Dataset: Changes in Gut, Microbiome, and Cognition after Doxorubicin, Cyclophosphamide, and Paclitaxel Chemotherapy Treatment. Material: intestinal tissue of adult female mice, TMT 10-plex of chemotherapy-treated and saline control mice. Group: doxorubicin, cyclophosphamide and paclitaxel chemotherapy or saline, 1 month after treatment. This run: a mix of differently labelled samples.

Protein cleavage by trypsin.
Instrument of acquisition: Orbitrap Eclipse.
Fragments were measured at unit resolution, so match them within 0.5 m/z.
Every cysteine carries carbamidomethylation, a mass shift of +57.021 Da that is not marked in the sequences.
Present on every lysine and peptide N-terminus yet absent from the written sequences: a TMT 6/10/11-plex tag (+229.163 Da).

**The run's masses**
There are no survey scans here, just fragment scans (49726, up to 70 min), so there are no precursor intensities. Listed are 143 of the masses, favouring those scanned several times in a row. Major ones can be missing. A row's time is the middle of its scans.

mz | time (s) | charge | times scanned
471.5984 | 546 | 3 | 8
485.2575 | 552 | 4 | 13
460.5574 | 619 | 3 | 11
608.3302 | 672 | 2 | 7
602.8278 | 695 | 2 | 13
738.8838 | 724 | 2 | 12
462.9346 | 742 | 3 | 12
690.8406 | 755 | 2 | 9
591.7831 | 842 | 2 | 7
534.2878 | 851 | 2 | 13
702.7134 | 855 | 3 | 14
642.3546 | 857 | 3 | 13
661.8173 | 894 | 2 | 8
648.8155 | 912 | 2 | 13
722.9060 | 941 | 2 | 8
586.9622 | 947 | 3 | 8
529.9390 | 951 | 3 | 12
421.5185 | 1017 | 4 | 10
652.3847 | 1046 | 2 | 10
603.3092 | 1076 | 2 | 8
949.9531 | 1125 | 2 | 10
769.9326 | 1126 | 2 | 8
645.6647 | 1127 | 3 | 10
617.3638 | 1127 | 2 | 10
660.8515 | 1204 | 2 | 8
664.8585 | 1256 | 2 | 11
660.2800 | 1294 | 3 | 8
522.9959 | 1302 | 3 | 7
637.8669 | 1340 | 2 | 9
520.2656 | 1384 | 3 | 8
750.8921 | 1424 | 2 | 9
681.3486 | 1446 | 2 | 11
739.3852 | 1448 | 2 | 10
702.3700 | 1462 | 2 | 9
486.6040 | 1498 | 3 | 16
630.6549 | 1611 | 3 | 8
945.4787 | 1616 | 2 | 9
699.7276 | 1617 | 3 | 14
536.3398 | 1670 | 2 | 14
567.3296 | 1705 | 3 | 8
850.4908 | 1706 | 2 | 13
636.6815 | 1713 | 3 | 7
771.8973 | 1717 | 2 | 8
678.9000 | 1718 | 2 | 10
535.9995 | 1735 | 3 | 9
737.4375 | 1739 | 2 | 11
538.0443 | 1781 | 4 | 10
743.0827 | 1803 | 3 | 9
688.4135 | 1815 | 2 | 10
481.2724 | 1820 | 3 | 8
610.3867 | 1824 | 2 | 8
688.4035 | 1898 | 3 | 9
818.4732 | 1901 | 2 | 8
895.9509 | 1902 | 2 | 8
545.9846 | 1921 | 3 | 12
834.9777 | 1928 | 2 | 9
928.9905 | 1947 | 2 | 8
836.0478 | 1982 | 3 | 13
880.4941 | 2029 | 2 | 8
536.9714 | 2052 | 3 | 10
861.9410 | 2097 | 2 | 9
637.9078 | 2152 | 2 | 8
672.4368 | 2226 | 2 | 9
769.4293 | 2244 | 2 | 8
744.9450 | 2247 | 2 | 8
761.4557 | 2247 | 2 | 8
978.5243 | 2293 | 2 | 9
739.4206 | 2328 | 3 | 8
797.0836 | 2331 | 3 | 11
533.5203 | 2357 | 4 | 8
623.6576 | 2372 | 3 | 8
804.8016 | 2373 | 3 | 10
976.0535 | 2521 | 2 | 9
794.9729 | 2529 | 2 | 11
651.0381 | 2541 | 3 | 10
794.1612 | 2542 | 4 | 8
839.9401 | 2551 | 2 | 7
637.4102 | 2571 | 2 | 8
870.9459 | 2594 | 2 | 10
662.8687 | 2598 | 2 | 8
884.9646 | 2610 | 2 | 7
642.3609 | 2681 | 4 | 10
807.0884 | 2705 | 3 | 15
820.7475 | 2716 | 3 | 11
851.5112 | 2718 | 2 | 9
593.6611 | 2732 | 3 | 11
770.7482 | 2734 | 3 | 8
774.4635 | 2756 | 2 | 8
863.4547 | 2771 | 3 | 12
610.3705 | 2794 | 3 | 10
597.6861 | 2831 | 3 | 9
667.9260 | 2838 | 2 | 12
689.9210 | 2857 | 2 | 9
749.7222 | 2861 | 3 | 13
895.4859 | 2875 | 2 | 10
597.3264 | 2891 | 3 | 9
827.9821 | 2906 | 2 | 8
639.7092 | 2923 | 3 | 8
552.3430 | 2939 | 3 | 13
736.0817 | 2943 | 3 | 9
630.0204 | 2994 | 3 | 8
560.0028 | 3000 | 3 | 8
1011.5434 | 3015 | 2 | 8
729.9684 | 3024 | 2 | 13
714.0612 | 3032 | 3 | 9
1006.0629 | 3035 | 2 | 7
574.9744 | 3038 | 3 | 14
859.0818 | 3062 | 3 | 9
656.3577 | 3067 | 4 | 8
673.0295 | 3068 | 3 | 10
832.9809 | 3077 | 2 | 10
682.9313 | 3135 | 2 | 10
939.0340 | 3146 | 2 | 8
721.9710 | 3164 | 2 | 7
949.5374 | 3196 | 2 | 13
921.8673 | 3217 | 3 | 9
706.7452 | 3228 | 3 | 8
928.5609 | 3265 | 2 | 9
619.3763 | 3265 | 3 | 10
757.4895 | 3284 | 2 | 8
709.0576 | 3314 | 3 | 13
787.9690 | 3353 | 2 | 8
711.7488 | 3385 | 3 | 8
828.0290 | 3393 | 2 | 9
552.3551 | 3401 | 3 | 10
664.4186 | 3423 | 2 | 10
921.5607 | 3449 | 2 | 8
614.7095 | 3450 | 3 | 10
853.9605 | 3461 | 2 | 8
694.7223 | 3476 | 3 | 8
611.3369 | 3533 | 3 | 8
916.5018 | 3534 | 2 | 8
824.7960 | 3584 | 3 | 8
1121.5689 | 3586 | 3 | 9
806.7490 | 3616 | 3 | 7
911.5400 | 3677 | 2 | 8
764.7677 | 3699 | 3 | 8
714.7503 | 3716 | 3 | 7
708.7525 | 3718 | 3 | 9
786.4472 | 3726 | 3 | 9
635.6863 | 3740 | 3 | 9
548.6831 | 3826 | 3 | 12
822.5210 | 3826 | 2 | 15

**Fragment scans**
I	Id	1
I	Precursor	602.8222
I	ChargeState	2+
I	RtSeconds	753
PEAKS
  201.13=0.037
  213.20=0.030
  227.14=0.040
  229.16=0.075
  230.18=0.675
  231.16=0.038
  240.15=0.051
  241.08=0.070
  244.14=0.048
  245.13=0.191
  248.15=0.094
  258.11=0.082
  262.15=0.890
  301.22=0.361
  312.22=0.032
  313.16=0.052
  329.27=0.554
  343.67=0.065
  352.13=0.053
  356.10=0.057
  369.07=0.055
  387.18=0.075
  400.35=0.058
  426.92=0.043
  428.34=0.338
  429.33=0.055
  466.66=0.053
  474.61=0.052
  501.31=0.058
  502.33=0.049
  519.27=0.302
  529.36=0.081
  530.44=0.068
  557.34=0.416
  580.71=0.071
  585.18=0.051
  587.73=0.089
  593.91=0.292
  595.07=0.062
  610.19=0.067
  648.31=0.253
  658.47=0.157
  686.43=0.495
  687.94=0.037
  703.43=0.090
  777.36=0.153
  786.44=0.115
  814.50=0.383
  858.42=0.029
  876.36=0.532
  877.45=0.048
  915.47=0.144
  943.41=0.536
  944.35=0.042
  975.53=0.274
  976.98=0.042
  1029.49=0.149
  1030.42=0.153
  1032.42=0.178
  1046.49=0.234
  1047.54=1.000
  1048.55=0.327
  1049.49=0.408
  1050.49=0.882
Sequences that fit: {"VVEEQESR": 0.99}
Identified fragments:
262.15	y2
329.27	b1
943.41	b6
876.36	y7
686.43	b4
557.34	b3
814.50	b5
301.22	a1
428.34	b2
519.27	y4
593.91	p-H2O 2+
648.31	y5
245.13	y2-NH3
777.36	y6
1030.42	b7
915.47	a6
786.44	a5
529.36	a3
501.31	y4-H2O
400.35	a2
429.33	b2 M+1
877.45	y7 M+1
244.14	y2-H2O
944.35	b6 M+1
858.42	y7-H2O

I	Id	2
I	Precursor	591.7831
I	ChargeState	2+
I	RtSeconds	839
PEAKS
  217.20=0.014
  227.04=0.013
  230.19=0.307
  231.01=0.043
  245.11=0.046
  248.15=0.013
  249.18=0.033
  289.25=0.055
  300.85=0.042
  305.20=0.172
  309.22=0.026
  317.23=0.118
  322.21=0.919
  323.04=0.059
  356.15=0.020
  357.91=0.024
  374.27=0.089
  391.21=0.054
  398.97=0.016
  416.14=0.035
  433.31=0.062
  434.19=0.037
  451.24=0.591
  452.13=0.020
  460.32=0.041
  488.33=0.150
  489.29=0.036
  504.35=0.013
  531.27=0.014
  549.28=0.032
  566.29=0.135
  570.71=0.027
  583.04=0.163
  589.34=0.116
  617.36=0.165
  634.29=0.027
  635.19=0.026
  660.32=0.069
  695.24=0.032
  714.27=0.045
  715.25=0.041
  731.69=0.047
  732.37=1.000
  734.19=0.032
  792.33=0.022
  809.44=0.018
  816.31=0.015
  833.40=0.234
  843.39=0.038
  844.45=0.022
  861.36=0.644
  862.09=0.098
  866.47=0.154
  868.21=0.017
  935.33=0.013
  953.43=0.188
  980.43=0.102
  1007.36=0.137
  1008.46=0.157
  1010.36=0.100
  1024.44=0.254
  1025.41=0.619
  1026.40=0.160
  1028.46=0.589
Sequences that fit: {"SGNEDEFR": 0.99}
Identified fragments:
732.37	b5
322.21	y2
861.36	b6
451.24	y3
833.40	a6
305.20	y2-NH3
617.36	b4
583.04	p-H2O 2+
1008.46	b7
866.47	y7
488.33	b3
566.29	y4
317.23	b1
589.34	a4
374.27	b2
433.31	y3-H2O
289.25	a1
714.27	b5-H2O
460.32	a3
843.39	b6-H2O
489.29	b3 M+1
695.24	y5
549.28	y4-NH3
792.33	y6-NH3
452.13	y3 M+1
356.15	b2-H2O

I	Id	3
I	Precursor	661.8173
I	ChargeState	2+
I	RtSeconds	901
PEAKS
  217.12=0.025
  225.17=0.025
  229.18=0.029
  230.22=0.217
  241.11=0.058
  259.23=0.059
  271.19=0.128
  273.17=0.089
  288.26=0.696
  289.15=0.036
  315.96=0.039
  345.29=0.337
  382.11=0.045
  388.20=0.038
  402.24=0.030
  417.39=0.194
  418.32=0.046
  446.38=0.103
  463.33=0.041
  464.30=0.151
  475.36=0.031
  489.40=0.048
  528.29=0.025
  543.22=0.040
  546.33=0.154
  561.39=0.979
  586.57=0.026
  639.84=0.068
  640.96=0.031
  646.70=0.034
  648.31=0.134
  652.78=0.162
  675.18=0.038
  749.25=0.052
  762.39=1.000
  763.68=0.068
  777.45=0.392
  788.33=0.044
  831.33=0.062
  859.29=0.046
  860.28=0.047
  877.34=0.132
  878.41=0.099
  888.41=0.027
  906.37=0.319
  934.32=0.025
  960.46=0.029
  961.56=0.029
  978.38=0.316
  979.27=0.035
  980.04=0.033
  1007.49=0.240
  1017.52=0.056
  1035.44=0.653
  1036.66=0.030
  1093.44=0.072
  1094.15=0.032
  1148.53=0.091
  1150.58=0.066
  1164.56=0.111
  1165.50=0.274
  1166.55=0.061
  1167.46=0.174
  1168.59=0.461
Sequences that fit: {"DTDSEEEIR": 0.99}
Identified fragments:
762.39	y6
561.39	b3
288.26	y2
1035.44	b7
777.45	b5
345.29	b1
906.37	b6
978.38	y8
1007.49	a7
417.39	y3
652.78	p-H2O 2+
546.33	y4
648.31	b4
877.34	y7
271.19	y2-NH3
446.38	b2
1148.53	b8
1017.52	b7-H2O
859.29	y7-H2O
543.22	b3-H2O
979.27	y8 M+1
961.56	y8-NH3
960.46	y8-H2O
888.41	b6-H2O
528.29	y4-H2O

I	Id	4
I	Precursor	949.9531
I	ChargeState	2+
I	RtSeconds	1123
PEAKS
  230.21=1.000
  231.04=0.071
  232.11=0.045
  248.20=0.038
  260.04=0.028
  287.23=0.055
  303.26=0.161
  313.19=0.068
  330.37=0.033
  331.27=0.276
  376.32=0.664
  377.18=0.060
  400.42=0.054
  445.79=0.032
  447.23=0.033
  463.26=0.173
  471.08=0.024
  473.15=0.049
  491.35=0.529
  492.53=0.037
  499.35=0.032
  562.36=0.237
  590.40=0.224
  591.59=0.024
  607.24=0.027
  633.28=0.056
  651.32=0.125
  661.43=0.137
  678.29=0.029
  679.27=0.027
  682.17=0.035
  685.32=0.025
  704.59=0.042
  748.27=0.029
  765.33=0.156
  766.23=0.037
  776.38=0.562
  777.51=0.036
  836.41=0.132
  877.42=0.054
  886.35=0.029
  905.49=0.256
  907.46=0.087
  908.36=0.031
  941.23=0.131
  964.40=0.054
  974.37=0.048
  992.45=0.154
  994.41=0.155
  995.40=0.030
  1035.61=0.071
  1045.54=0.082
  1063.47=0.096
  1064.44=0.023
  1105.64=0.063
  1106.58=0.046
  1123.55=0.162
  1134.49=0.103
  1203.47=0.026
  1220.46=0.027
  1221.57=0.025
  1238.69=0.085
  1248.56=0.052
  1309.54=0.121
Sequences that fit: {"TCVADESAANCDK": 0.99}
Identified fragments:
376.32	y1
776.38	b5
491.35	y2
331.27	b1
905.49	b6
562.36	a3
590.40	b3
463.26	a2
1123.55	y8
303.26	a1
765.33	y4
994.41	y7
992.45	b7
661.43	b4
836.41	y5
941.23	p-H2O 2+
651.32	y3
1309.54	y10
1134.49	b9
1063.47	b8
907.46	y6
1238.69	y9
1045.54	b8-H2O
1105.64	y8-H2O
377.18	y1 M+1
877.42	a6
1248.56	b10
974.37	b7-H2O
766.23	y4 M+1
492.53	y2 M+1
777.51	b5 M+1
908.36	y6 M+1
995.40	y7 M+1
591.59	b3 M+1
1064.44	b8 M+1

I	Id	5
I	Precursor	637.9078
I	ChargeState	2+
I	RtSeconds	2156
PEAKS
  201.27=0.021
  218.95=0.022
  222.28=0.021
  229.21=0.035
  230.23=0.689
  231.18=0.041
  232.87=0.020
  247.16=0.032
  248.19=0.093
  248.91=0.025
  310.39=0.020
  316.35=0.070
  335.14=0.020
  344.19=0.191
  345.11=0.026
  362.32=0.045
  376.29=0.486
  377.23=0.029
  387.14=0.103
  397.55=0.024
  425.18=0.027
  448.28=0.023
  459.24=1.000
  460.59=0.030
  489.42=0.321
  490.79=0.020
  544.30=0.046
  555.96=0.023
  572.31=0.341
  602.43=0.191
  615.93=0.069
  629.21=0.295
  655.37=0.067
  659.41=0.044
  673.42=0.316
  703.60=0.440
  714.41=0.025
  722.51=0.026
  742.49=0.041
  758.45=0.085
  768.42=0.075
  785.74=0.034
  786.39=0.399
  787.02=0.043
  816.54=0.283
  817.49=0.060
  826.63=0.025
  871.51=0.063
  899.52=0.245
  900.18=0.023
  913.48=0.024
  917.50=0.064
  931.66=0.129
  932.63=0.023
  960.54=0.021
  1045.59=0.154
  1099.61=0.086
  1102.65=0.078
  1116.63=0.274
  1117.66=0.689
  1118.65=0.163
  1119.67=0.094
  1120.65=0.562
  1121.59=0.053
Sequences that fit: {"NDITLLK": 0.50, "NDLTLLK": 0.50}
Identified fragments for the first candidate:
459.24	b2
376.29	y1
703.60	y4
786.39	b5
572.31	b3
489.42	y2
673.42	b4
629.21	p-H2O 2+
816.54	y5
899.52	b6
344.19	b1
602.43	y3
931.66	y6
758.45	a5
768.42	b5-H2O
316.35	a1
655.37	b4-H2O
871.51	a6
817.49	y5 M+1
544.30	a3
377.23	y1 M+1
932.63	y6 M+1

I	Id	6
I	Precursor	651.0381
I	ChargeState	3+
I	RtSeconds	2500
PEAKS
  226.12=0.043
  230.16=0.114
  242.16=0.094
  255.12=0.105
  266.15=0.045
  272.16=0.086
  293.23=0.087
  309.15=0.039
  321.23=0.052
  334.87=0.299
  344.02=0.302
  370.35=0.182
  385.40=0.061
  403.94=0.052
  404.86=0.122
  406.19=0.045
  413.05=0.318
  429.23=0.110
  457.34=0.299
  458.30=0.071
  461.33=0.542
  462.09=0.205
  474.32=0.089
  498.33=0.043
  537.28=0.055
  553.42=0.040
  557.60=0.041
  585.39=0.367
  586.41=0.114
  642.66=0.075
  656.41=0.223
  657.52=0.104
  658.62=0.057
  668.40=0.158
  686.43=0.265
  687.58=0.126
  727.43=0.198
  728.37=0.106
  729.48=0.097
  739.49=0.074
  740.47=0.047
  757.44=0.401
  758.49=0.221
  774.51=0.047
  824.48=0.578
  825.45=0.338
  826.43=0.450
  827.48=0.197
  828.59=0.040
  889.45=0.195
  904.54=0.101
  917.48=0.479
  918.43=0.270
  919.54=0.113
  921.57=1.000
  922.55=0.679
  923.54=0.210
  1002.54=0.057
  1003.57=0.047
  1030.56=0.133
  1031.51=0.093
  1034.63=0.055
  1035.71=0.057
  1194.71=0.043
Sequences that fit: {"NIQTACLPPAGTILPR": 0.99}
Identified fragments:
921.57	y9
922.55	y9 M+1
824.48	y8
461.33	y9 2+
917.48	b6
757.44	b5
585.39	b3
825.45	y8 M+1
413.05	y8 2+
457.34	b2
918.43	b6 M+1
686.43	b4
656.41	y6
758.49	b5 M+1
727.43	y7
889.45	a6 or b15 2+
1030.56	b7
687.58	b4 M+1
586.41	b3 M+1
429.23	a2
728.37	y7 M+1
255.12	y2-NH3
657.52	y6 M+1
904.54	y9-NH3
1031.51	b7 M+1
293.23	b3 2+
272.16	y2
458.30	b2 M+1
385.40	y3
1002.54	a7
1034.63	y10
403.94	y8-H2O 2+
498.33	y4
1194.71	y11

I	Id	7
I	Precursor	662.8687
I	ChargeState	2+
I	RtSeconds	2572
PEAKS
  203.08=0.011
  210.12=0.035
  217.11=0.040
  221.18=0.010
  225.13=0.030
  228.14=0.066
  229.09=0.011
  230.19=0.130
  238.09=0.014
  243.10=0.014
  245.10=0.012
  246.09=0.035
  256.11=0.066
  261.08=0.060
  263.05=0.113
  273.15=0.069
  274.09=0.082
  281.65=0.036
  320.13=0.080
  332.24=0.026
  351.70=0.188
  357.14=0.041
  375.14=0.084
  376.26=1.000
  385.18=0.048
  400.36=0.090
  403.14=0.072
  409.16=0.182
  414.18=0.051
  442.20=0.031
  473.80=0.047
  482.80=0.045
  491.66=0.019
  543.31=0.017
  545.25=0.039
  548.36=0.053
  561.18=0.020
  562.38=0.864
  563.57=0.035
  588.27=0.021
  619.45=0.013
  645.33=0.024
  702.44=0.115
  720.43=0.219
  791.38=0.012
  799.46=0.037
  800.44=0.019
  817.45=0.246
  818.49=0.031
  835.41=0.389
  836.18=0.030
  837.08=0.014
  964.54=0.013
Sequences that fit: {"M[+15.9949]ANGTAGTK": 0.95}
Identified fragments:
376.26	y1
562.38	b3
720.43	b5
702.44	b5-H2O
545.25	b3-NH3
563.57	b3 M+1

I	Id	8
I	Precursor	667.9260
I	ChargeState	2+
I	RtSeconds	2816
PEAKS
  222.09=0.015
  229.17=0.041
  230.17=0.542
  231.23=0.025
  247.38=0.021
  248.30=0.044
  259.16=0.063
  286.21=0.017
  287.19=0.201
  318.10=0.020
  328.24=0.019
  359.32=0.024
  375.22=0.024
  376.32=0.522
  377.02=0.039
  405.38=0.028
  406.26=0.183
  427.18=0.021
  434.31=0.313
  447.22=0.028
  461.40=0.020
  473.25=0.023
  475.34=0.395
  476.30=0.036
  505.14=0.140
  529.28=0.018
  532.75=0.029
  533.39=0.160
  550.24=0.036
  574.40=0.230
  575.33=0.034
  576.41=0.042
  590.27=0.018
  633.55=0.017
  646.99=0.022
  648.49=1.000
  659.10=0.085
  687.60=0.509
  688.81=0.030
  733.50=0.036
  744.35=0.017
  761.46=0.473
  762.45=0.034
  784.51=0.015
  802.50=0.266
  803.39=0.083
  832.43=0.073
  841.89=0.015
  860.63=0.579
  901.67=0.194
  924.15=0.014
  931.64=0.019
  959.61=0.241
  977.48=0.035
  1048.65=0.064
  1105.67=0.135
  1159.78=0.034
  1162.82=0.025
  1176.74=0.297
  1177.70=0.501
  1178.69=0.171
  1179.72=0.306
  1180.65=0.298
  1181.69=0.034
Sequences that fit: {"GFVDLVVK": 0.99}
Identified fragments:
648.49	b4
860.63	b6
376.32	y1
687.60	y4
761.46	b5
475.34	y2
434.31	b2
802.50	y5
959.61	b7
574.40	y3
287.19	b1
901.67	y6
406.26	a2
533.39	b3
659.10	p-H2O 2+
803.39	y5 M+1
1048.65	y7
259.16	a1
476.30	y2 M+1
733.50	a5
575.33	y3 M+1
762.45	b5 M+1
359.32	y1-NH3
784.51	y5-H2O

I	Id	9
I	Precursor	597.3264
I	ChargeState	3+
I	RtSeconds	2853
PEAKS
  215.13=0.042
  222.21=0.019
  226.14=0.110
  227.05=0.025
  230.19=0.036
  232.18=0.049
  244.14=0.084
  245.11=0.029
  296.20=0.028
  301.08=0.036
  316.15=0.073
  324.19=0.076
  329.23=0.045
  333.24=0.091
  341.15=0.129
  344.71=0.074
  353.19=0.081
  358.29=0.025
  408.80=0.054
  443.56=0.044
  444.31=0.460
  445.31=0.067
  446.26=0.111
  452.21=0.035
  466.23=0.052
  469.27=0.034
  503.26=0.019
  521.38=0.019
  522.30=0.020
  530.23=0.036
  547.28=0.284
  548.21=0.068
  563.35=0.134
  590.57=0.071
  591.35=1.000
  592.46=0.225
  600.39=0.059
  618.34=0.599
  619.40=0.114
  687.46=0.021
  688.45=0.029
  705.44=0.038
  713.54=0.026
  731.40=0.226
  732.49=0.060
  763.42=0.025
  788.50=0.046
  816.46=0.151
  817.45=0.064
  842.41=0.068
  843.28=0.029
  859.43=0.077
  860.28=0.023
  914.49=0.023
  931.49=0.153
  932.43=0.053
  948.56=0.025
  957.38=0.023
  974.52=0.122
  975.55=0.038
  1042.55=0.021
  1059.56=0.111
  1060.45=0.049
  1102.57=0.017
Sequences that fit: {"VDFPQDQLATLTGR": 0.99}
Identified fragments:
591.35	b3
618.34	y6
444.31	b2
547.28	y5
731.40	y7 or y13 2+
592.46	b3 M+1
931.49	b6
816.46	b5
563.35	a3
974.52	y9
619.40	y6 M+1
446.26	y4
1059.56	b7
333.24	y3
859.43	y8
316.15	y3-NH3
548.21	y5 M+1
445.31	b2 M+1
817.45	b5 M+1
932.43	b6 M+1
232.18	y2
1060.45	b7 M+1
788.50	a5
329.23	b1
215.13	y2-NH3
975.55	y9 M+1
688.45	b4
860.28	y8 M+1
914.49	b6-NH3
1042.55	b7-NH3
1102.57	y10

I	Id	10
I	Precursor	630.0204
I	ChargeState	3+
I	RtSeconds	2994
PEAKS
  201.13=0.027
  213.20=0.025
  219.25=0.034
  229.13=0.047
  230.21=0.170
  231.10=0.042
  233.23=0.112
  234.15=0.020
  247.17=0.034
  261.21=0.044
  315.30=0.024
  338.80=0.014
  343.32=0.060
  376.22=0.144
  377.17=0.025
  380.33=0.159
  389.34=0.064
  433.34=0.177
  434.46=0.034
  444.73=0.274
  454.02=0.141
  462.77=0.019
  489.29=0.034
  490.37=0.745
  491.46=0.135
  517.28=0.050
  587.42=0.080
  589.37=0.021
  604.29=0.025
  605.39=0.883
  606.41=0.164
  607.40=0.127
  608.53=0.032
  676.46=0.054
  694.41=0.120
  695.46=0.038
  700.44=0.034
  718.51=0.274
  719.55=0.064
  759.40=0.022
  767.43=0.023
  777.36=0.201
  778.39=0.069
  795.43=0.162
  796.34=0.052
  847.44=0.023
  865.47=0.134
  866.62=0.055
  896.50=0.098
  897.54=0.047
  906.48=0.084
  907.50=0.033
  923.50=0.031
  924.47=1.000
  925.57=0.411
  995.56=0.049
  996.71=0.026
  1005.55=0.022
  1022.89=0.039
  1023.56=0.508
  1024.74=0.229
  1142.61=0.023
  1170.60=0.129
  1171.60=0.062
Sequences that fit: {"LTYSTEVFLDGGK": 0.99}
Identified fragments:
924.47	b6
605.39	y4
490.37	y3
1023.56	b7
925.57	b6 M+1
718.51	y5
1024.74	b7 M+1
777.36	b5-H2O
433.34	y2
606.41	y4 M+1
795.43	b5
376.22	y1
454.02	b6-H2O 2+
491.46	y3 M+1
865.47	y6
1170.60	b8
694.41	b4
896.50	a6
906.48	b6-H2O
587.42	y4-H2O
778.39	b5-H2O M+1
1171.60	b8 M+1
343.32	b1
866.62	y6 M+1
676.46	b4-H2O
796.34	b5 M+1
695.46	b4 M+1
434.46	y2 M+1
700.44	y5-H2O
907.50	b6-H2O M+1
377.17	y1 M+1
315.30	a1
767.43	a5
1005.55	b7-H2O

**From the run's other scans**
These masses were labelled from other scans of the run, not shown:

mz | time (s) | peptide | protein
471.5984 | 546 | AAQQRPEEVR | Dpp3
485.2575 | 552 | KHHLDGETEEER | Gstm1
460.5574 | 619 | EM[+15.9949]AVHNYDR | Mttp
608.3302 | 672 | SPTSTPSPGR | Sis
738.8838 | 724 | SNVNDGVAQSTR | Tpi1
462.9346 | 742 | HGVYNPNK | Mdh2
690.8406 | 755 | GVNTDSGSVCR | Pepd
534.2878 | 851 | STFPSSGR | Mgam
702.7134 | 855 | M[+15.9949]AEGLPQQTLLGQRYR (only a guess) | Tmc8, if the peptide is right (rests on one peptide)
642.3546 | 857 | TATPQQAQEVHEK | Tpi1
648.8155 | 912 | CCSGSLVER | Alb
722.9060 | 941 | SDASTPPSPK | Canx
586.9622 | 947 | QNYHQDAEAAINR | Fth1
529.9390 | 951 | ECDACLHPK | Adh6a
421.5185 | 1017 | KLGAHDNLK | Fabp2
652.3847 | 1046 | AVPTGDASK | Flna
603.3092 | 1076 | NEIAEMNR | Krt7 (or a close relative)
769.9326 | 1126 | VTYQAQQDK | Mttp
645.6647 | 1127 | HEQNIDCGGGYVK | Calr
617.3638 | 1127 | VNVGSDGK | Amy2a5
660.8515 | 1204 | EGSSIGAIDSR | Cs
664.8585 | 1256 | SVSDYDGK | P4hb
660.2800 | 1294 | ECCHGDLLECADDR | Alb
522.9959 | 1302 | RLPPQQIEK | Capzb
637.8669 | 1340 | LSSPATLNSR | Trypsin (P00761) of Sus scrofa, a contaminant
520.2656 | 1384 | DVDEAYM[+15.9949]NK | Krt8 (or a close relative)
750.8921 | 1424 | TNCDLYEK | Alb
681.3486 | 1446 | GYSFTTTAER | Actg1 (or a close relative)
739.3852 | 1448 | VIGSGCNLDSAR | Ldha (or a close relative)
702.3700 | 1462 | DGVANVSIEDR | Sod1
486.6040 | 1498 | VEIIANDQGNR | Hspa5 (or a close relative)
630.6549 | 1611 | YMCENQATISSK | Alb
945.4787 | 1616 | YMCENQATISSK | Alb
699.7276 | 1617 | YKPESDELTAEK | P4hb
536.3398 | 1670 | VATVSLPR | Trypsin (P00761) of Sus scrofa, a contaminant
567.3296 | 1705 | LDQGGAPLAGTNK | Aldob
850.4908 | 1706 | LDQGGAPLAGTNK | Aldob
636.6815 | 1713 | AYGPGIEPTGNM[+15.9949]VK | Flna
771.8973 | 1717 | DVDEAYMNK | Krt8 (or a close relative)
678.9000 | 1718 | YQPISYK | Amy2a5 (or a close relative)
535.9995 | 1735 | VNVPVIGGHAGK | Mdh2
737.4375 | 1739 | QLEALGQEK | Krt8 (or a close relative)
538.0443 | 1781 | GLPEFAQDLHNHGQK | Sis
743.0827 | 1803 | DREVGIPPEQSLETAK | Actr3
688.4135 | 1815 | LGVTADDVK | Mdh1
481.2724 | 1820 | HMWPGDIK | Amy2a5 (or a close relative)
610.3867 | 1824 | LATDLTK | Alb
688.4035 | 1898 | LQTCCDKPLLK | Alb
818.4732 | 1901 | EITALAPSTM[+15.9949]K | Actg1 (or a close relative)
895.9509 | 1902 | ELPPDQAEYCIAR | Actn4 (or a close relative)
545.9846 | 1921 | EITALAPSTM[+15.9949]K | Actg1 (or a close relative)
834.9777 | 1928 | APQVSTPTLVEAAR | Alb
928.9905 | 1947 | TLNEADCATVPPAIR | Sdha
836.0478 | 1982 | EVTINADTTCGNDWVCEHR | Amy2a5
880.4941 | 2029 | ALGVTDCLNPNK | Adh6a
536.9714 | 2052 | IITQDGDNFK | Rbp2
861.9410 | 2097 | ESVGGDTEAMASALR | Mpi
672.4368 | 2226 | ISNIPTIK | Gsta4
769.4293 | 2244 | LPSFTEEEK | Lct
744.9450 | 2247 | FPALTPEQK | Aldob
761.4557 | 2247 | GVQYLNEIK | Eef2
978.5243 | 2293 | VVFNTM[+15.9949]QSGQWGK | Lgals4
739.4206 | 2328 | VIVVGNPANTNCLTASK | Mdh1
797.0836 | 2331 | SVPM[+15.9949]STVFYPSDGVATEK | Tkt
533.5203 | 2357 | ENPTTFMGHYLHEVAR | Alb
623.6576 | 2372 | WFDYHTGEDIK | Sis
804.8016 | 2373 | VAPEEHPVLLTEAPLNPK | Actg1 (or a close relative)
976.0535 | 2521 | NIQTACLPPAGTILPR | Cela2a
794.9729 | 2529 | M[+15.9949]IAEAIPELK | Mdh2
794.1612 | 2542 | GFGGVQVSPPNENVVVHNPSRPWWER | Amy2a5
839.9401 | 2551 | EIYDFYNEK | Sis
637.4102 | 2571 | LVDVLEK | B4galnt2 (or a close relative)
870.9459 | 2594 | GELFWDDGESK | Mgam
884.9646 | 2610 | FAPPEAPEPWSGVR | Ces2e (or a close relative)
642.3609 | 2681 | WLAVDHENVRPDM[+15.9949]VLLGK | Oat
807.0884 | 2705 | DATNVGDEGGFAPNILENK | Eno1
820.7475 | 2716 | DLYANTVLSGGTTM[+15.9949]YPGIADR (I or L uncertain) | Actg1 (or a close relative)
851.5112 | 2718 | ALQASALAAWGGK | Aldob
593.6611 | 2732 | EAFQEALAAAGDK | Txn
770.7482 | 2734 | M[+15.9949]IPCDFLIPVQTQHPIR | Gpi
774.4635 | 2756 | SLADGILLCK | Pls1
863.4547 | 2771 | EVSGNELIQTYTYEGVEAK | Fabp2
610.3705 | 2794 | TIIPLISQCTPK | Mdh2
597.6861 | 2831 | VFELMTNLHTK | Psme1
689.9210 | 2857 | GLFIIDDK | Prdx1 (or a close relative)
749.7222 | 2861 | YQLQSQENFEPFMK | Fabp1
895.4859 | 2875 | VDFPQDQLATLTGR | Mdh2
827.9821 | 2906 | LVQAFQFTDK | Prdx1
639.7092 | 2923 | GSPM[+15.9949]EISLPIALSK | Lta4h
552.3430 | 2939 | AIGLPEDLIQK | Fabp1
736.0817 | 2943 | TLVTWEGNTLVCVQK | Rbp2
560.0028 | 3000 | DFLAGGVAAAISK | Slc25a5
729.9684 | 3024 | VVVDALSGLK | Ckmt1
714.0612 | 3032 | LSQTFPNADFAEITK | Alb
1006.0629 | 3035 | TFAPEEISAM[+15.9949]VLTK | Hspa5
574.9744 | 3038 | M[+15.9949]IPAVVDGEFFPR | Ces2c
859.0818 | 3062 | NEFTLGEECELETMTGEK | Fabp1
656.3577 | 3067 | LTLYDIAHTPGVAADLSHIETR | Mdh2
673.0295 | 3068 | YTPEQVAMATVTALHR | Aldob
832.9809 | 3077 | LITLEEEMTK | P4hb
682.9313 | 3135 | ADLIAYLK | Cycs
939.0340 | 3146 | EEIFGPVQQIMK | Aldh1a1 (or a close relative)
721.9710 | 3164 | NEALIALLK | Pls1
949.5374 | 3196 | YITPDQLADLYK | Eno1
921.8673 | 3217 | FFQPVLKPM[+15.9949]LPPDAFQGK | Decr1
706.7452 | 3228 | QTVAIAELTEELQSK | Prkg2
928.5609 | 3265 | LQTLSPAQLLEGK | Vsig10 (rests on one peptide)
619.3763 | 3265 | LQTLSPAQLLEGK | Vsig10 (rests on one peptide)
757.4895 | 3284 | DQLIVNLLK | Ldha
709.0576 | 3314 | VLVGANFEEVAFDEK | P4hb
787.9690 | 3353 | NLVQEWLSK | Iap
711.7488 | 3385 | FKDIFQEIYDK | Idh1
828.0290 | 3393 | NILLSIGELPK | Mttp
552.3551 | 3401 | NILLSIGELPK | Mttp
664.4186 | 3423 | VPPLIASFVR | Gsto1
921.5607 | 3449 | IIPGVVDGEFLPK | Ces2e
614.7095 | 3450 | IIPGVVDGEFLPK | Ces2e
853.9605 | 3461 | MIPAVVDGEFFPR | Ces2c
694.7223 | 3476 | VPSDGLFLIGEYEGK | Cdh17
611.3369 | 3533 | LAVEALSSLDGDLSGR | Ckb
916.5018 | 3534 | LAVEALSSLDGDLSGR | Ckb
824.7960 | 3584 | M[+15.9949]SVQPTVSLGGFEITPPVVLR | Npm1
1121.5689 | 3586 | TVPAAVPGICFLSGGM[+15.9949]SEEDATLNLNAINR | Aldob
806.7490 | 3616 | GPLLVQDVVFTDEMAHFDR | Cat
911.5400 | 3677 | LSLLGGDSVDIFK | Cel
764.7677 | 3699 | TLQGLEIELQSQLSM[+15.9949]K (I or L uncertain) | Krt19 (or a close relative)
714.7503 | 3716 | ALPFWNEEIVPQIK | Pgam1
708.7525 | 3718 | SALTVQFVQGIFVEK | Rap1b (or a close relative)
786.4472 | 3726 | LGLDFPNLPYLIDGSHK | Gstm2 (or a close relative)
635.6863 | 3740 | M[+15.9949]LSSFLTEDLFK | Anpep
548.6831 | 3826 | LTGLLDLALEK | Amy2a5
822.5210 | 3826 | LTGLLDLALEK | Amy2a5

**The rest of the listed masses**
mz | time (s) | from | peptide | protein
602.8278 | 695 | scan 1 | VVEEQESR | C4b
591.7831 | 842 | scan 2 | SGNEDEFR | Amy2a5 (or a close relative)
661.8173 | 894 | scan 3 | DTDSEEEIR | Calm1 (or a close relative)
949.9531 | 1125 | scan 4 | TCVADESAANCDK | Alb
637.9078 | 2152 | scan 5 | NDITLLK (I or L uncertain) | Ctrb1
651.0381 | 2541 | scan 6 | NIQTACLPPAGTILPR | Cela2a
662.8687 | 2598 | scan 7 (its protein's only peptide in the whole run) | M[+15.9949]ANGTAGTK | Abl2 (rests on one peptide)
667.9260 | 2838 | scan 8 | GFVDLVVK | Cyb5r3
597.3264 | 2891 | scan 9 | VDFPQDQLATLTGR | Mdh2
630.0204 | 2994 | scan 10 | LTYSTEVFLDGGK | Mttp
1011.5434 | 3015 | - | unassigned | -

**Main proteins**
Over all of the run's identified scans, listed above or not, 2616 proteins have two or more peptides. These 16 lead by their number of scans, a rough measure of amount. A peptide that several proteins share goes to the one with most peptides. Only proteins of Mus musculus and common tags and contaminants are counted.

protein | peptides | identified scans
Albumin (Alb, P07724) | 45 | 464
Sucrase-isomaltase, intestinal (Mgam, A0A571BF69) | 88 | 371
Filamin-A (Flna, Q8BTM8) | 125 | 364
Sucrase-isomaltase, intestinal (Sis, F8VQM5) | 66 | 345
Malate dehydrogenase, mitochondrial (Mdh2, P08249) | 22 | 305
Pancreatic alpha-amylase 2a5 (Amy2a5, P00688) | 31 | 297
Protein disulfide-isomerase (P4hb, P09103) | 39 | 286
Fatty acid-binding protein, liver (Fabp1, P12710) | 13 | 282
Microsomal triglyceride transfer protein large subunit (Mttp, O08601) | 47 | 281
Myosin-9 (Myh9, Q8VDD5) | 95 | 271
Fructose-bisphosphate aldolase B (Aldob, Q91Y97) | 25 | 259
Spectrin alpha chain, non-erythrocytic 1 (Sptan1, P16546) | 113 | 257
Keratin, type II cytoskeletal 8 (Krt8, P11679) | 37 | 245
Actin, cytoplasmic 2 (Actg1, P63260) (or a close relative) | 18 | 239
Endoplasmic reticulum chaperone BiP (Hspa5, P20029) | 40 | 238
Alpha-actinin-4 (Actn4, P57780) | 59 | 230

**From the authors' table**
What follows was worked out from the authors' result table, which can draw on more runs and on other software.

## Protein content of intestinal tissue from saline-treated female mice [1-331 of 2649]

Intestinal tissue was collected from adult female mice one month after a course of saline injections. These mice were the controls in a study of combined doxorubicin, cyclophosphamide and paclitaxel (AC-T) chemotherapy, a breast cancer regimen. The study asked how this chemotherapy affects the gut, the gut microbiome and cognition. The tissue was taken whole, so it includes the epithelium, the muscular wall and material from the lumen.

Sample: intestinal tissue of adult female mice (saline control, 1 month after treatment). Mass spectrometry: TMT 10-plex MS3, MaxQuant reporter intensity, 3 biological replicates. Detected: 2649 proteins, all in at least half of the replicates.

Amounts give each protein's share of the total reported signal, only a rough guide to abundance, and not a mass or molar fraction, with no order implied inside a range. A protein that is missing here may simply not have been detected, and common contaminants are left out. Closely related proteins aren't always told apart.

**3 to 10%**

| Symbol | Protein name |
| --- | --- |
| Alb | Albumin |
| Amy2a5 | Pancreatic alpha-amylase 2a5 |

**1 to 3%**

| Gene | Name |
| --- | --- |
| Aldob | Fructose-bisphosphate aldolase B |
| Eno1 | Alpha-enolase |
| Fabp1 | Fatty acid-binding protein, liver |
| Flna | Filamin-A |
| Mdh2 | Malate dehydrogenase, mitochondrial |
| Mgam | Sucrase-isomaltase, intestinal |
| P4hb | Protein disulfide-isomerase |
| Sis | Sucrase-isomaltase, intestinal |

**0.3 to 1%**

| Gene name | Name |
| --- | --- |
| Actb | Actin, cytoplasmic 1 |
| Actn4 | Alpha-actinin-4 |
| Adh6a | Alcohol dehydrogenase 6A (class V) |
| Ahcy | Adenosylhomocysteinase |
| Aldh1a1 | Aldehyde dehydrogenase 1A1 |
| Anpep | Aminopeptidase N |
| Atp1b1 | Sodium/potassium-transporting ATPase subunit beta-1 |
| Calr | Calreticulin |
| Canx | Calnexin |
| Cat | Catalase |
| Cel | Bile salt-activated lipase |
| Ces2c | Acylcarnitine hydrolase |
| Ces2e | Pyrethroid hydrolase Ces2e |
| Ckmt1 | Creatine kinase U-type, mitochondrial |
| Cndp2 | Cytosolic non-specific dipeptidase |
| Ctrb1 | Chymotrypsinogen B |
| Eef2 | Elongation factor 2 |
| Fabp2 | Fatty acid-binding protein, intestinal |
| Fcgbp | Mucin-2 |
| Flnb | Filamin-B |
| Gpi | Glucose-6-phosphate isomerase |
| Hspa5 | Endoplasmic reticulum chaperone BiP |
| Hspa8 | Heat shock cognate 71 kDa protein |
| Idh1 | Isocitrate dehydrogenase [NADP] cytoplasmic |
| Krt19 | Keratin, type I cytoskeletal 19 |
| Krt8 | Keratin, type II cytoskeletal 8 |
| Ldha | L-lactate dehydrogenase A chain |
| Mdh1 | Malate dehydrogenase, cytoplasmic |
| Mtarc2 | Mitochondrial amidoxime reducing component 2 |
| Mttp | Microsomal triglyceride transfer protein large subunit |
| Myh11 | Myosin-11 |
| Myh9 | Myosin-9 |
| Nme2 | Nucleoside diphosphate kinase B |
| Oat | Ornithine aminotransferase, mitochondrial |
| Pdia2 | Protein disulfide-isomerase A2 |
| Pdia4 | Protein disulfide-isomerase A4 |
| Pfn1 | Profilin-1 |
| Pkm | Pyruvate kinase PKM |
| Pls1 | Plastin-1 |
| Ppia | Peptidyl-prolyl cis-trans isomerase A |
| Prdx1 | Peroxiredoxin-1 |
| Rbp2 | Retinol-binding protein 2 |
| Rps27a/Uba52/Ubb/… | Ubiquitin-ribosomal protein eS31 fusion protein |
| Sdha | Succinate dehydrogenase [ubiquinone] flavoprotein subunit, mitochondrial |
| Sod1 | Superoxide dismutase [Cu-Zn] |
| Sptan1 | Spectrin alpha chain, non-erythrocytic 1 |
| Taldo1 | Transaldolase |
| Tf | Serotransferrin |
| Tkt | Transketolase |
| Tpi1 | Triosephosphate isomerase |
| Txn | Thioredoxin |
| Vcl | Vinculin |
| Xdh | Xanthine dehydrogenase/oxidase |

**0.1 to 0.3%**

| Symbol | Name |
| --- | --- |
| Acadl | Long-chain specific acyl-CoA dehydrogenase, mitochondrial |
| Ace | Angiotensin-converting enzyme |
| Aco2 | Aconitate hydratase, mitochondrial |
| Acsl1 | Long-chain-fatty-acid--CoA ligase 1 |
| Actn1 | Alpha-actinin-1 |
| Ada | Adenosine deaminase |
| Adh5 | Alcohol dehydrogenase class-3 |
| Akp3 | Alkaline phosphatase |
| Akr1a1 | Aldo-keto reductase family 1 member A1 |
| Akr1c13 | Aldo-keto reductase family 1 member C13 |
| Aldh1l1 | Cytosolic 10-formyltetrahydrofolate dehydrogenase |
| Aldh2 | Aldehyde dehydrogenase, mitochondrial |
| Aldh3a2 | Aldehyde dehydrogenase family 3 member A2 |
| Aldoa | Fructose-bisphosphate aldolase A |
| Arcn1 | Coatomer subunit delta |
| Arg2 | Arginase-2, mitochondrial |
| Atp1a1 | Sodium/potassium-transporting ATPase subunit alpha-1 |
| Bpnt1 | 3'(2'),5'-bisphosphate nucleotidase 1 |
| C3 | Complement C3 |
| Calm3/Calm2/Calm1 | Calmodulin-3 |
| Cap1 | Adenylyl cyclase-associated protein 1 |
| Cdh1 | Cadherin-1 |
| Cdh17 | Cadherin-17 |
| Cela1 | Chymotrypsin-like elastase family member 1 |
| Cela2a | Chymotrypsin-like elastase family member 2A |
| Cela3b | Chymotrypsin-like elastase family member 3B |
| Ces1c | Carboxylesterase 1C |
| Ces1d | Carboxylesterase 1D |
| Ces1f | Carboxylesterase 1F |
| Ckb | Creatine kinase B-type |
| Clca1 | Calcium-activated chloride channel regulator 1 |
| Clca4b | Chloride channel accessory 4B |
| Cpa1 | Carboxypeptidase A1 |
| Cpb1 | Carboxypeptidase B |
| Cpt2 | Carnitine O-palmitoyltransferase 2, mitochondrial |
| Cs | Citrate synthase, mitochondrial |
| Ctrl | Chymopasin |
| Cycs | Cytochrome c, somatic |
| Decr1 | 2,4-dienoyl-CoA reductase [(3E)-enoyl-CoA-producing], mitochondrial |
| Des | Desmin |
| Dld | Dihydrolipoyl dehydrogenase, mitochondrial |
| Dpp3 | Dipeptidyl peptidase 3 |
| Dpp4 | Dipeptidyl peptidase 4 |
| Dpyd | Dihydropyrimidine dehydrogenase [NADP(+)] |
| Eef1a1 | Elongation factor 1-alpha 1 |
| Eef1g | Elongation factor 1-gamma |
| Enpep | Glutamyl aminopeptidase |
| Ephx1 | Epoxide hydrolase 1 |
| Fabp4 | Fatty acid-binding protein, adipocyte |
| Fasn | Fatty acid synthase |
| Fth1 | Ferritin heavy chain |
| Galm | Galactose mutarotase |
| Gatd3 | Glutamine amidotransferase-like class 1 domain-containing protein 3, mitochondrial |
| Gda | Guanine deaminase |
| Gdi2 | Rab GDP dissociation inhibitor beta |
| Ggt1 | Glutathione hydrolase 1 proenzyme |
| Glod4 | Glyoxalase domain-containing protein 4 |
| Glod5 | Glyoxalase domain-containing protein 5 |
| Glrx | Glutaredoxin-1 |
| Glud1 | Glutamate dehydrogenase 1, mitochondrial |
| Gnb1 | Guanine nucleotide-binding protein G(I)/G(S)/G(T) subunit beta-1 |
| Got2 | Aspartate aminotransferase, mitochondrial |
| Gpd2 | Glycerol-3-phosphate dehydrogenase, mitochondrial |
| Gsta4 | Glutathione S-transferase A4 |
| Gstm1 | Glutathione S-transferase Mu 1 |
| Gstm2 | Glutathione S-transferase Mu 2 |
| Gsto1 | Glutathione S-transferase omega-1 |
| H3c2/H3c1 | Histone H3.2 |
| Hadh | Hydroxyacyl-coenzyme A dehydrogenase, mitochondrial |
| Hbb-b1 | Hemoglobin subunit beta-1 |
| Khk | Ketohexokinase |
| Krt20 | Keratin, type I cytoskeletal 20 |
| Lap3 | Cytosol aminopeptidase |
| Lcp1 | Plastin-2 |
| Lct | Lactase/phlorizin hydrolase |
| Lgals4 | Galectin-4 |
| Lta4h | Leukotriene A-4 hydrolase |
| Maoa | Amine oxidase [flavin-containing] A |
| Maob | Amine oxidase [flavin-containing] B |
| Me2 | NAD-dependent malic enzyme, mitochondrial |
| Mme | Neprilysin |
| Muc2 | Mucin-2 |
| Mvp | Major vault protein |
| Mylk | Myosin light chain kinase, smooth muscle |
| Ogdh | 2-oxoglutarate dehydrogenase complex component E1 |
| Otc | Ornithine transcarbamylase, mitochondrial |
| Pa2g4 | Proliferation-associated protein 2G4 |
| Park7 | Parkinson disease protein 7 homolog |
| Pdia3 | Protein disulfide-isomerase A3 |
| Pepd | Xaa-Pro dipeptidase |
| Pgam1 | Phosphoglycerate mutase 1 |
| Pgk1 | Phosphoglycerate kinase 1 |
| Pgm1 | Phosphoglucomutase-1 |
| Pitpna | Phosphatidylinositol transfer protein alpha isoform |
| Plcb3 | 1-phosphatidylinositol 4,5-bisphosphate phosphodiesterase beta-3 |
| Pnlip | Pancreatic triacylglycerol lipase |
| Pnliprp1 | Inactive pancreatic lipase-related protein 1 |
| Ppa1 | Inorganic pyrophosphatase |
| Prdx2 | Peroxiredoxin-2 |
| Prdx5 | Peroxiredoxin-5, mitochondrial |
| Prep | Prolyl endopeptidase |
| Prss2 | Anionic trypsin-2 |
| Prss3b | trypsin |
| Psma1 | Proteasome subunit alpha type-1 |
| Psma6 | Proteasome subunit alpha type-6 |
| Pzp | Pregnancy zone protein |
| Q91V76 | Ester hydrolase C11orf54 homolog |
| Rab1a | small monomeric GTPase |
| Rdh7 | Retinol dehydrogenase 7 |
| Rpl12 | Large ribosomal subunit protein uL11 |
| Sdhb | Succinate dehydrogenase [ubiquinone] iron-sulfur subunit, mitochondrial |
| Selenbp1/Selenbp2 | Methanethiol oxidase |
| Serpina1d | Alpha-1-antitrypsin 1-4 |
| Serpinb1a | Leukocyte elastase inhibitor A |
| Serpinb6 | Serpin B6 |
| Slc25a5 | ADP/ATP translocase 2 |
| Slc3a2 | Amino acid transporter heavy chain SLC3A2 |
| Sod2 | Superoxide dismutase [Mn], mitochondrial |
| Sord | Sorbitol dehydrogenase |
| Sptbn1 | Spectrin beta chain, non-erythrocytic 1 |
| Tpm3-rs7 | Tropomyosin 3, related sequence 7 |
| Tpt1 | Translationally-controlled tumor protein |
| Try4 | Trypsin-4 |
| Txnrd1 | Thioredoxin reductase 1, cytoplasmic |
| Vapa | Vesicle-associated membrane protein-associated protein A |
| Vat1 | Synaptic vesicle membrane protein VAT-1 homolog |
| Vcp | Transitional endoplasmic reticulum ATPase |
| Vdac1 | Non-selective voltage-gated ion channel VDAC1 |
| Vdac2 | Non-selective voltage-gated ion channel VDAC2 |
| Vil1 | Villin-1 |
| Wdr1 | WD repeat-containing protein 1 |
| Xpnpep1 | Xaa-Pro aminopeptidase 1 |
| Ywhae | 14-3-3 protein epsilon |
| Ywhaz | 14-3-3 protein zeta/delta |

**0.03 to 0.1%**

| Gene name | Protein name |
| --- | --- |
| Aadac | Arylacetamide deacetylase |
| Acox1 | Peroxisomal acyl-coenzyme A oxidase 1 |
| Acy1 | Aminoacylase-1 |
| Adh1 | Alcohol dehydrogenase 1 |
| Adk | Adenosine kinase |
| Akr1b1 | Aldo-keto reductase family 1 member B1 |
| Akr1b7 | Aldo-keto reductase family 1 member B7 |
| Akr1e2 | 1,5-anhydro-D-fructose reductase |
| Aldh9a1 | 4-trimethylaminobutyraldehyde dehydrogenase |
| Alpi | Alkaline phosphatase |
| Anxa5 | Annexin A5 |
| Aoc1 | Diamine oxidase [copper-containing] |
| Aoc3 | Amine oxidase [copper-containing] 3 |
| Ap2a2 | AP-2 complex subunit alpha-2 |
| Ap2b1 | AP-2 complex subunit beta |
| Apeh | Acylamino-acid-releasing enzyme |
| Arf1/Arf3/Arf2 | ADP-ribosylation factor 1 |
| Arhgdia | Rho GDP-dissociation inhibitor 1 |
| Arpc2 | Actin-related protein 2/3 complex subunit 2 |
| Asl | Argininosuccinate lyase |
| Atic | Bifunctional purine biosynthesis protein ATIC |
| Atp5f1a | ATP synthase F(1) complex subunit alpha, mitochondrial |
| Atp5f1c | ATP synthase F(1) complex subunit gamma, mitochondrial |
| Bche | Cholinesterase |
| Blmh | Bleomycin hydrolase |
| Capn1 | Calpain-1 catalytic subunit |
| Capza2 | F-actin-capping protein subunit alpha-2 |
| Capzb | F-actin-capping protein subunit beta |
| Casp6 | Caspase-6 |
| Cdhr2 | Cadherin-related family member 2 |
| Cltc | Clathrin heavy chain 1 |
| Col6a3 | Collagen, type VI, alpha 3 |
| Copa | Coatomer subunit alpha |
| Copb2 | Coatomer subunit beta' |
| Coro1b | Coronin-1B |
| Coro1c | Coronin-1C |
| Cpne3 | Copine-3 |
| Cps1 | Carbamoyl-phosphate synthase [ammonia], mitochondrial |
| Crot | Peroxisomal carnitine O-octanoyltransferase |
| Cth | Cystathionine gamma-lyase |
| Ctnna1 | Catenin alpha-1 |
| Ctnnb1 | Catenin beta-1 |
| Cyb5r3 | NADH-cytochrome b5 reductase 3 |
| Cyp2c65 | unspecific monooxygenase |
| Ddb1 | DNA damage-binding protein 1 |
| Ddt | D-dopachrome decarboxylase |
| Ddx1 | ATP-dependent RNA helicase DDX1 |
| Dhrs11 | Dehydrogenase/reductase SDR family member 11 |
| Dhrs4 | Dehydrogenase/reductase SDR family member 4 |
| Dpep1 | Dipeptidase 1 |
| Eif4a1 | Eukaryotic initiation factor 4A-I |
| Enpp3 | Ectonucleotide pyrophosphatase/phosphodiesterase family member 3 |
| Erap1 | Endoplasmic reticulum aminopeptidase 1 |
| Erp44 | Endoplasmic reticulum resident protein 44 |
| Etfa | Electron transfer flavoprotein subunit alpha, mitochondrial |
| Fahd1 | Oxaloacetate tautomerase FAHD1, mitochondrial |
| Fh | Fumarate hydratase, mitochondrial |
| Fkbp4 | Peptidyl-prolyl cis-trans isomerase FKBP4 |
| Flnc | Filamin-C |
| Ftl1 | Ferritin light chain 1 |
| Ganab | Neutral alpha-glucosidase AB |
| Gapdh | Glyceraldehyde-3-phosphate dehydrogenase |
| Glo1 | Lactoylglutathione lyase |
| Gmds | GDP-mannose 4,6 dehydratase |
| Got1 | Aspartate aminotransferase, cytoplasmic |
| Gpt | Alanine aminotransferase 1 |
| Gpx1 | Glutathione peroxidase 1 |
| Gpx4 | Phospholipid hydroperoxide glutathione peroxidase GPX4 |
| Gsr | Glutathione reductase, mitochondrial |
| Gss | Glutathione synthetase |
| Gsta1/Gsta2 | Glutathione S-transferase A1 |
| Gstp1/Gstp2 | Glutathione S-transferase P 1 |
| Gzma | Granzyme A |
| H4c1 | Histone H4 |
| Hnrnpf | Heterogeneous nuclear ribonucleoprotein F |
| Hprt1 | Hypoxanthine-guanine phosphoribosyltransferase |
| Hpx | Hemopexin |
| Hsd17b4 | Peroxisomal multifunctional enzyme type 2 |
| Hsp90ab1 | Heat shock protein HSP 90-beta |
| Hspa9 | Stress-70 protein, mitochondrial |
| Hspg2 | Basement membrane-specific heparan sulfate proteoglycan core protein |
| Igha | Ig alpha chain C region |
| Impa1 | Inositol monophosphatase 1 |
| Iqgap1 | Ras GTPase-activating-like protein IQGAP1 |
| Itga6 | Integrin alpha-6 |
| Itgb1 | Integrin beta-1 |
| Ivd | Isovaleryl-CoA dehydrogenase, mitochondrial |
| Klk1 | Kallikrein-1 |
| Lamc1 | Laminin subunit gamma-1 |
| Lgals2 | Galectin-2 |
| Lmna | Prelamin-A/C |
| Lrrc59 | Leucine-rich repeat-containing protein 59 |
| Myh14 | Myosin-14 |
| Myl6 | Myosin light polypeptide 6 |
| Myo1a | Unconventional myosin-Ia |
| Npc1l1 | NPC1-like intracellular cholesterol transporter 1 |
| Nqo1 | NAD(P)H dehydrogenase [quinone] 1 |
| Pbld2 | Phenazine biosynthesis-like domain-containing protein 2 |
| Pdzk1 | Na(+)/H(+) exchange regulatory cofactor NHE-RF3 |
| Pgm2 | Phosphopentomutase |
| Pigr | Polymeric immunoglobulin receptor |
| Pklr | Pyruvate kinase PKLR |
| Pnp | Purine nucleoside phosphorylase |
| Por | NADPH--cytochrome P450 reductase |
| Ppib | Peptidyl-prolyl cis-trans isomerase B |
| Psma3 | Proteasome subunit alpha type-3 |
| Psma4 | Proteasome subunit alpha type-4 |
| Psma5 | Proteasome subunit alpha type-5 |
| Psma7 | Proteasome subunit alpha type-7 |
| Psmb10 | Proteasome subunit beta type-10 |
| Psmb2 | Proteasome subunit beta type-2 |
| Ptgr1 | Prostaglandin reductase 1 |
| Rab11b/Rab11a | Ras-related protein Rab-11B |
| Reg1 | Lithostathine-1 |
| Rhoa | Transforming protein RhoA |
| Rnh1 | Ribonuclease inhibitor |
| Rps3 | Small ribosomal subunit protein uS3 |
| S100a6 | Protein S100-A6 |
| Scin | Scinderin |
| Serpini2 | Serpin I2 |
| Set | Protein SET |
| Sh3bgrl | Adapter Sh3bgrl |
| Strap | Serine-threonine kinase receptor-associated protein |
| Tagln2 | Transgelin-2 |
| Tfg | TFG protein |
| Tfrc | Transferrin receptor protein 1 |
| Tkfc | Triokinase/FMN cyclase |
| Tpm1 | Tropomyosin 1, alpha |
| Treh | Trehalase |
| Try10 | trypsin |
| Uba1 | Ubiquitin-like modifier-activating enzyme 1 |
| Uqcrc1 | Cytochrome b-c1 complex subunit 1, mitochondrial |
| Uqcrfs1 | Cytochrome b-c1 complex subunit Rieske, mitochondrial |
| Vim | Vimentin |

Absorptive enterocyte proteins rank high, among them sucrase-isomaltase, the liver and intestinal fatty acid-binding proteins, microsomal triglyceride transfer protein, retinol-binding protein 2, aldolase B and aminopeptidase N. Smooth-muscle myosin-11 comes from the gut wall. Pancreatic amylase, chymotrypsinogen B and bile salt-activated lipase most likely come from digestive secretions in the lumen, and albumin and serotransferrin from blood, rather than from intestinal cells themselves.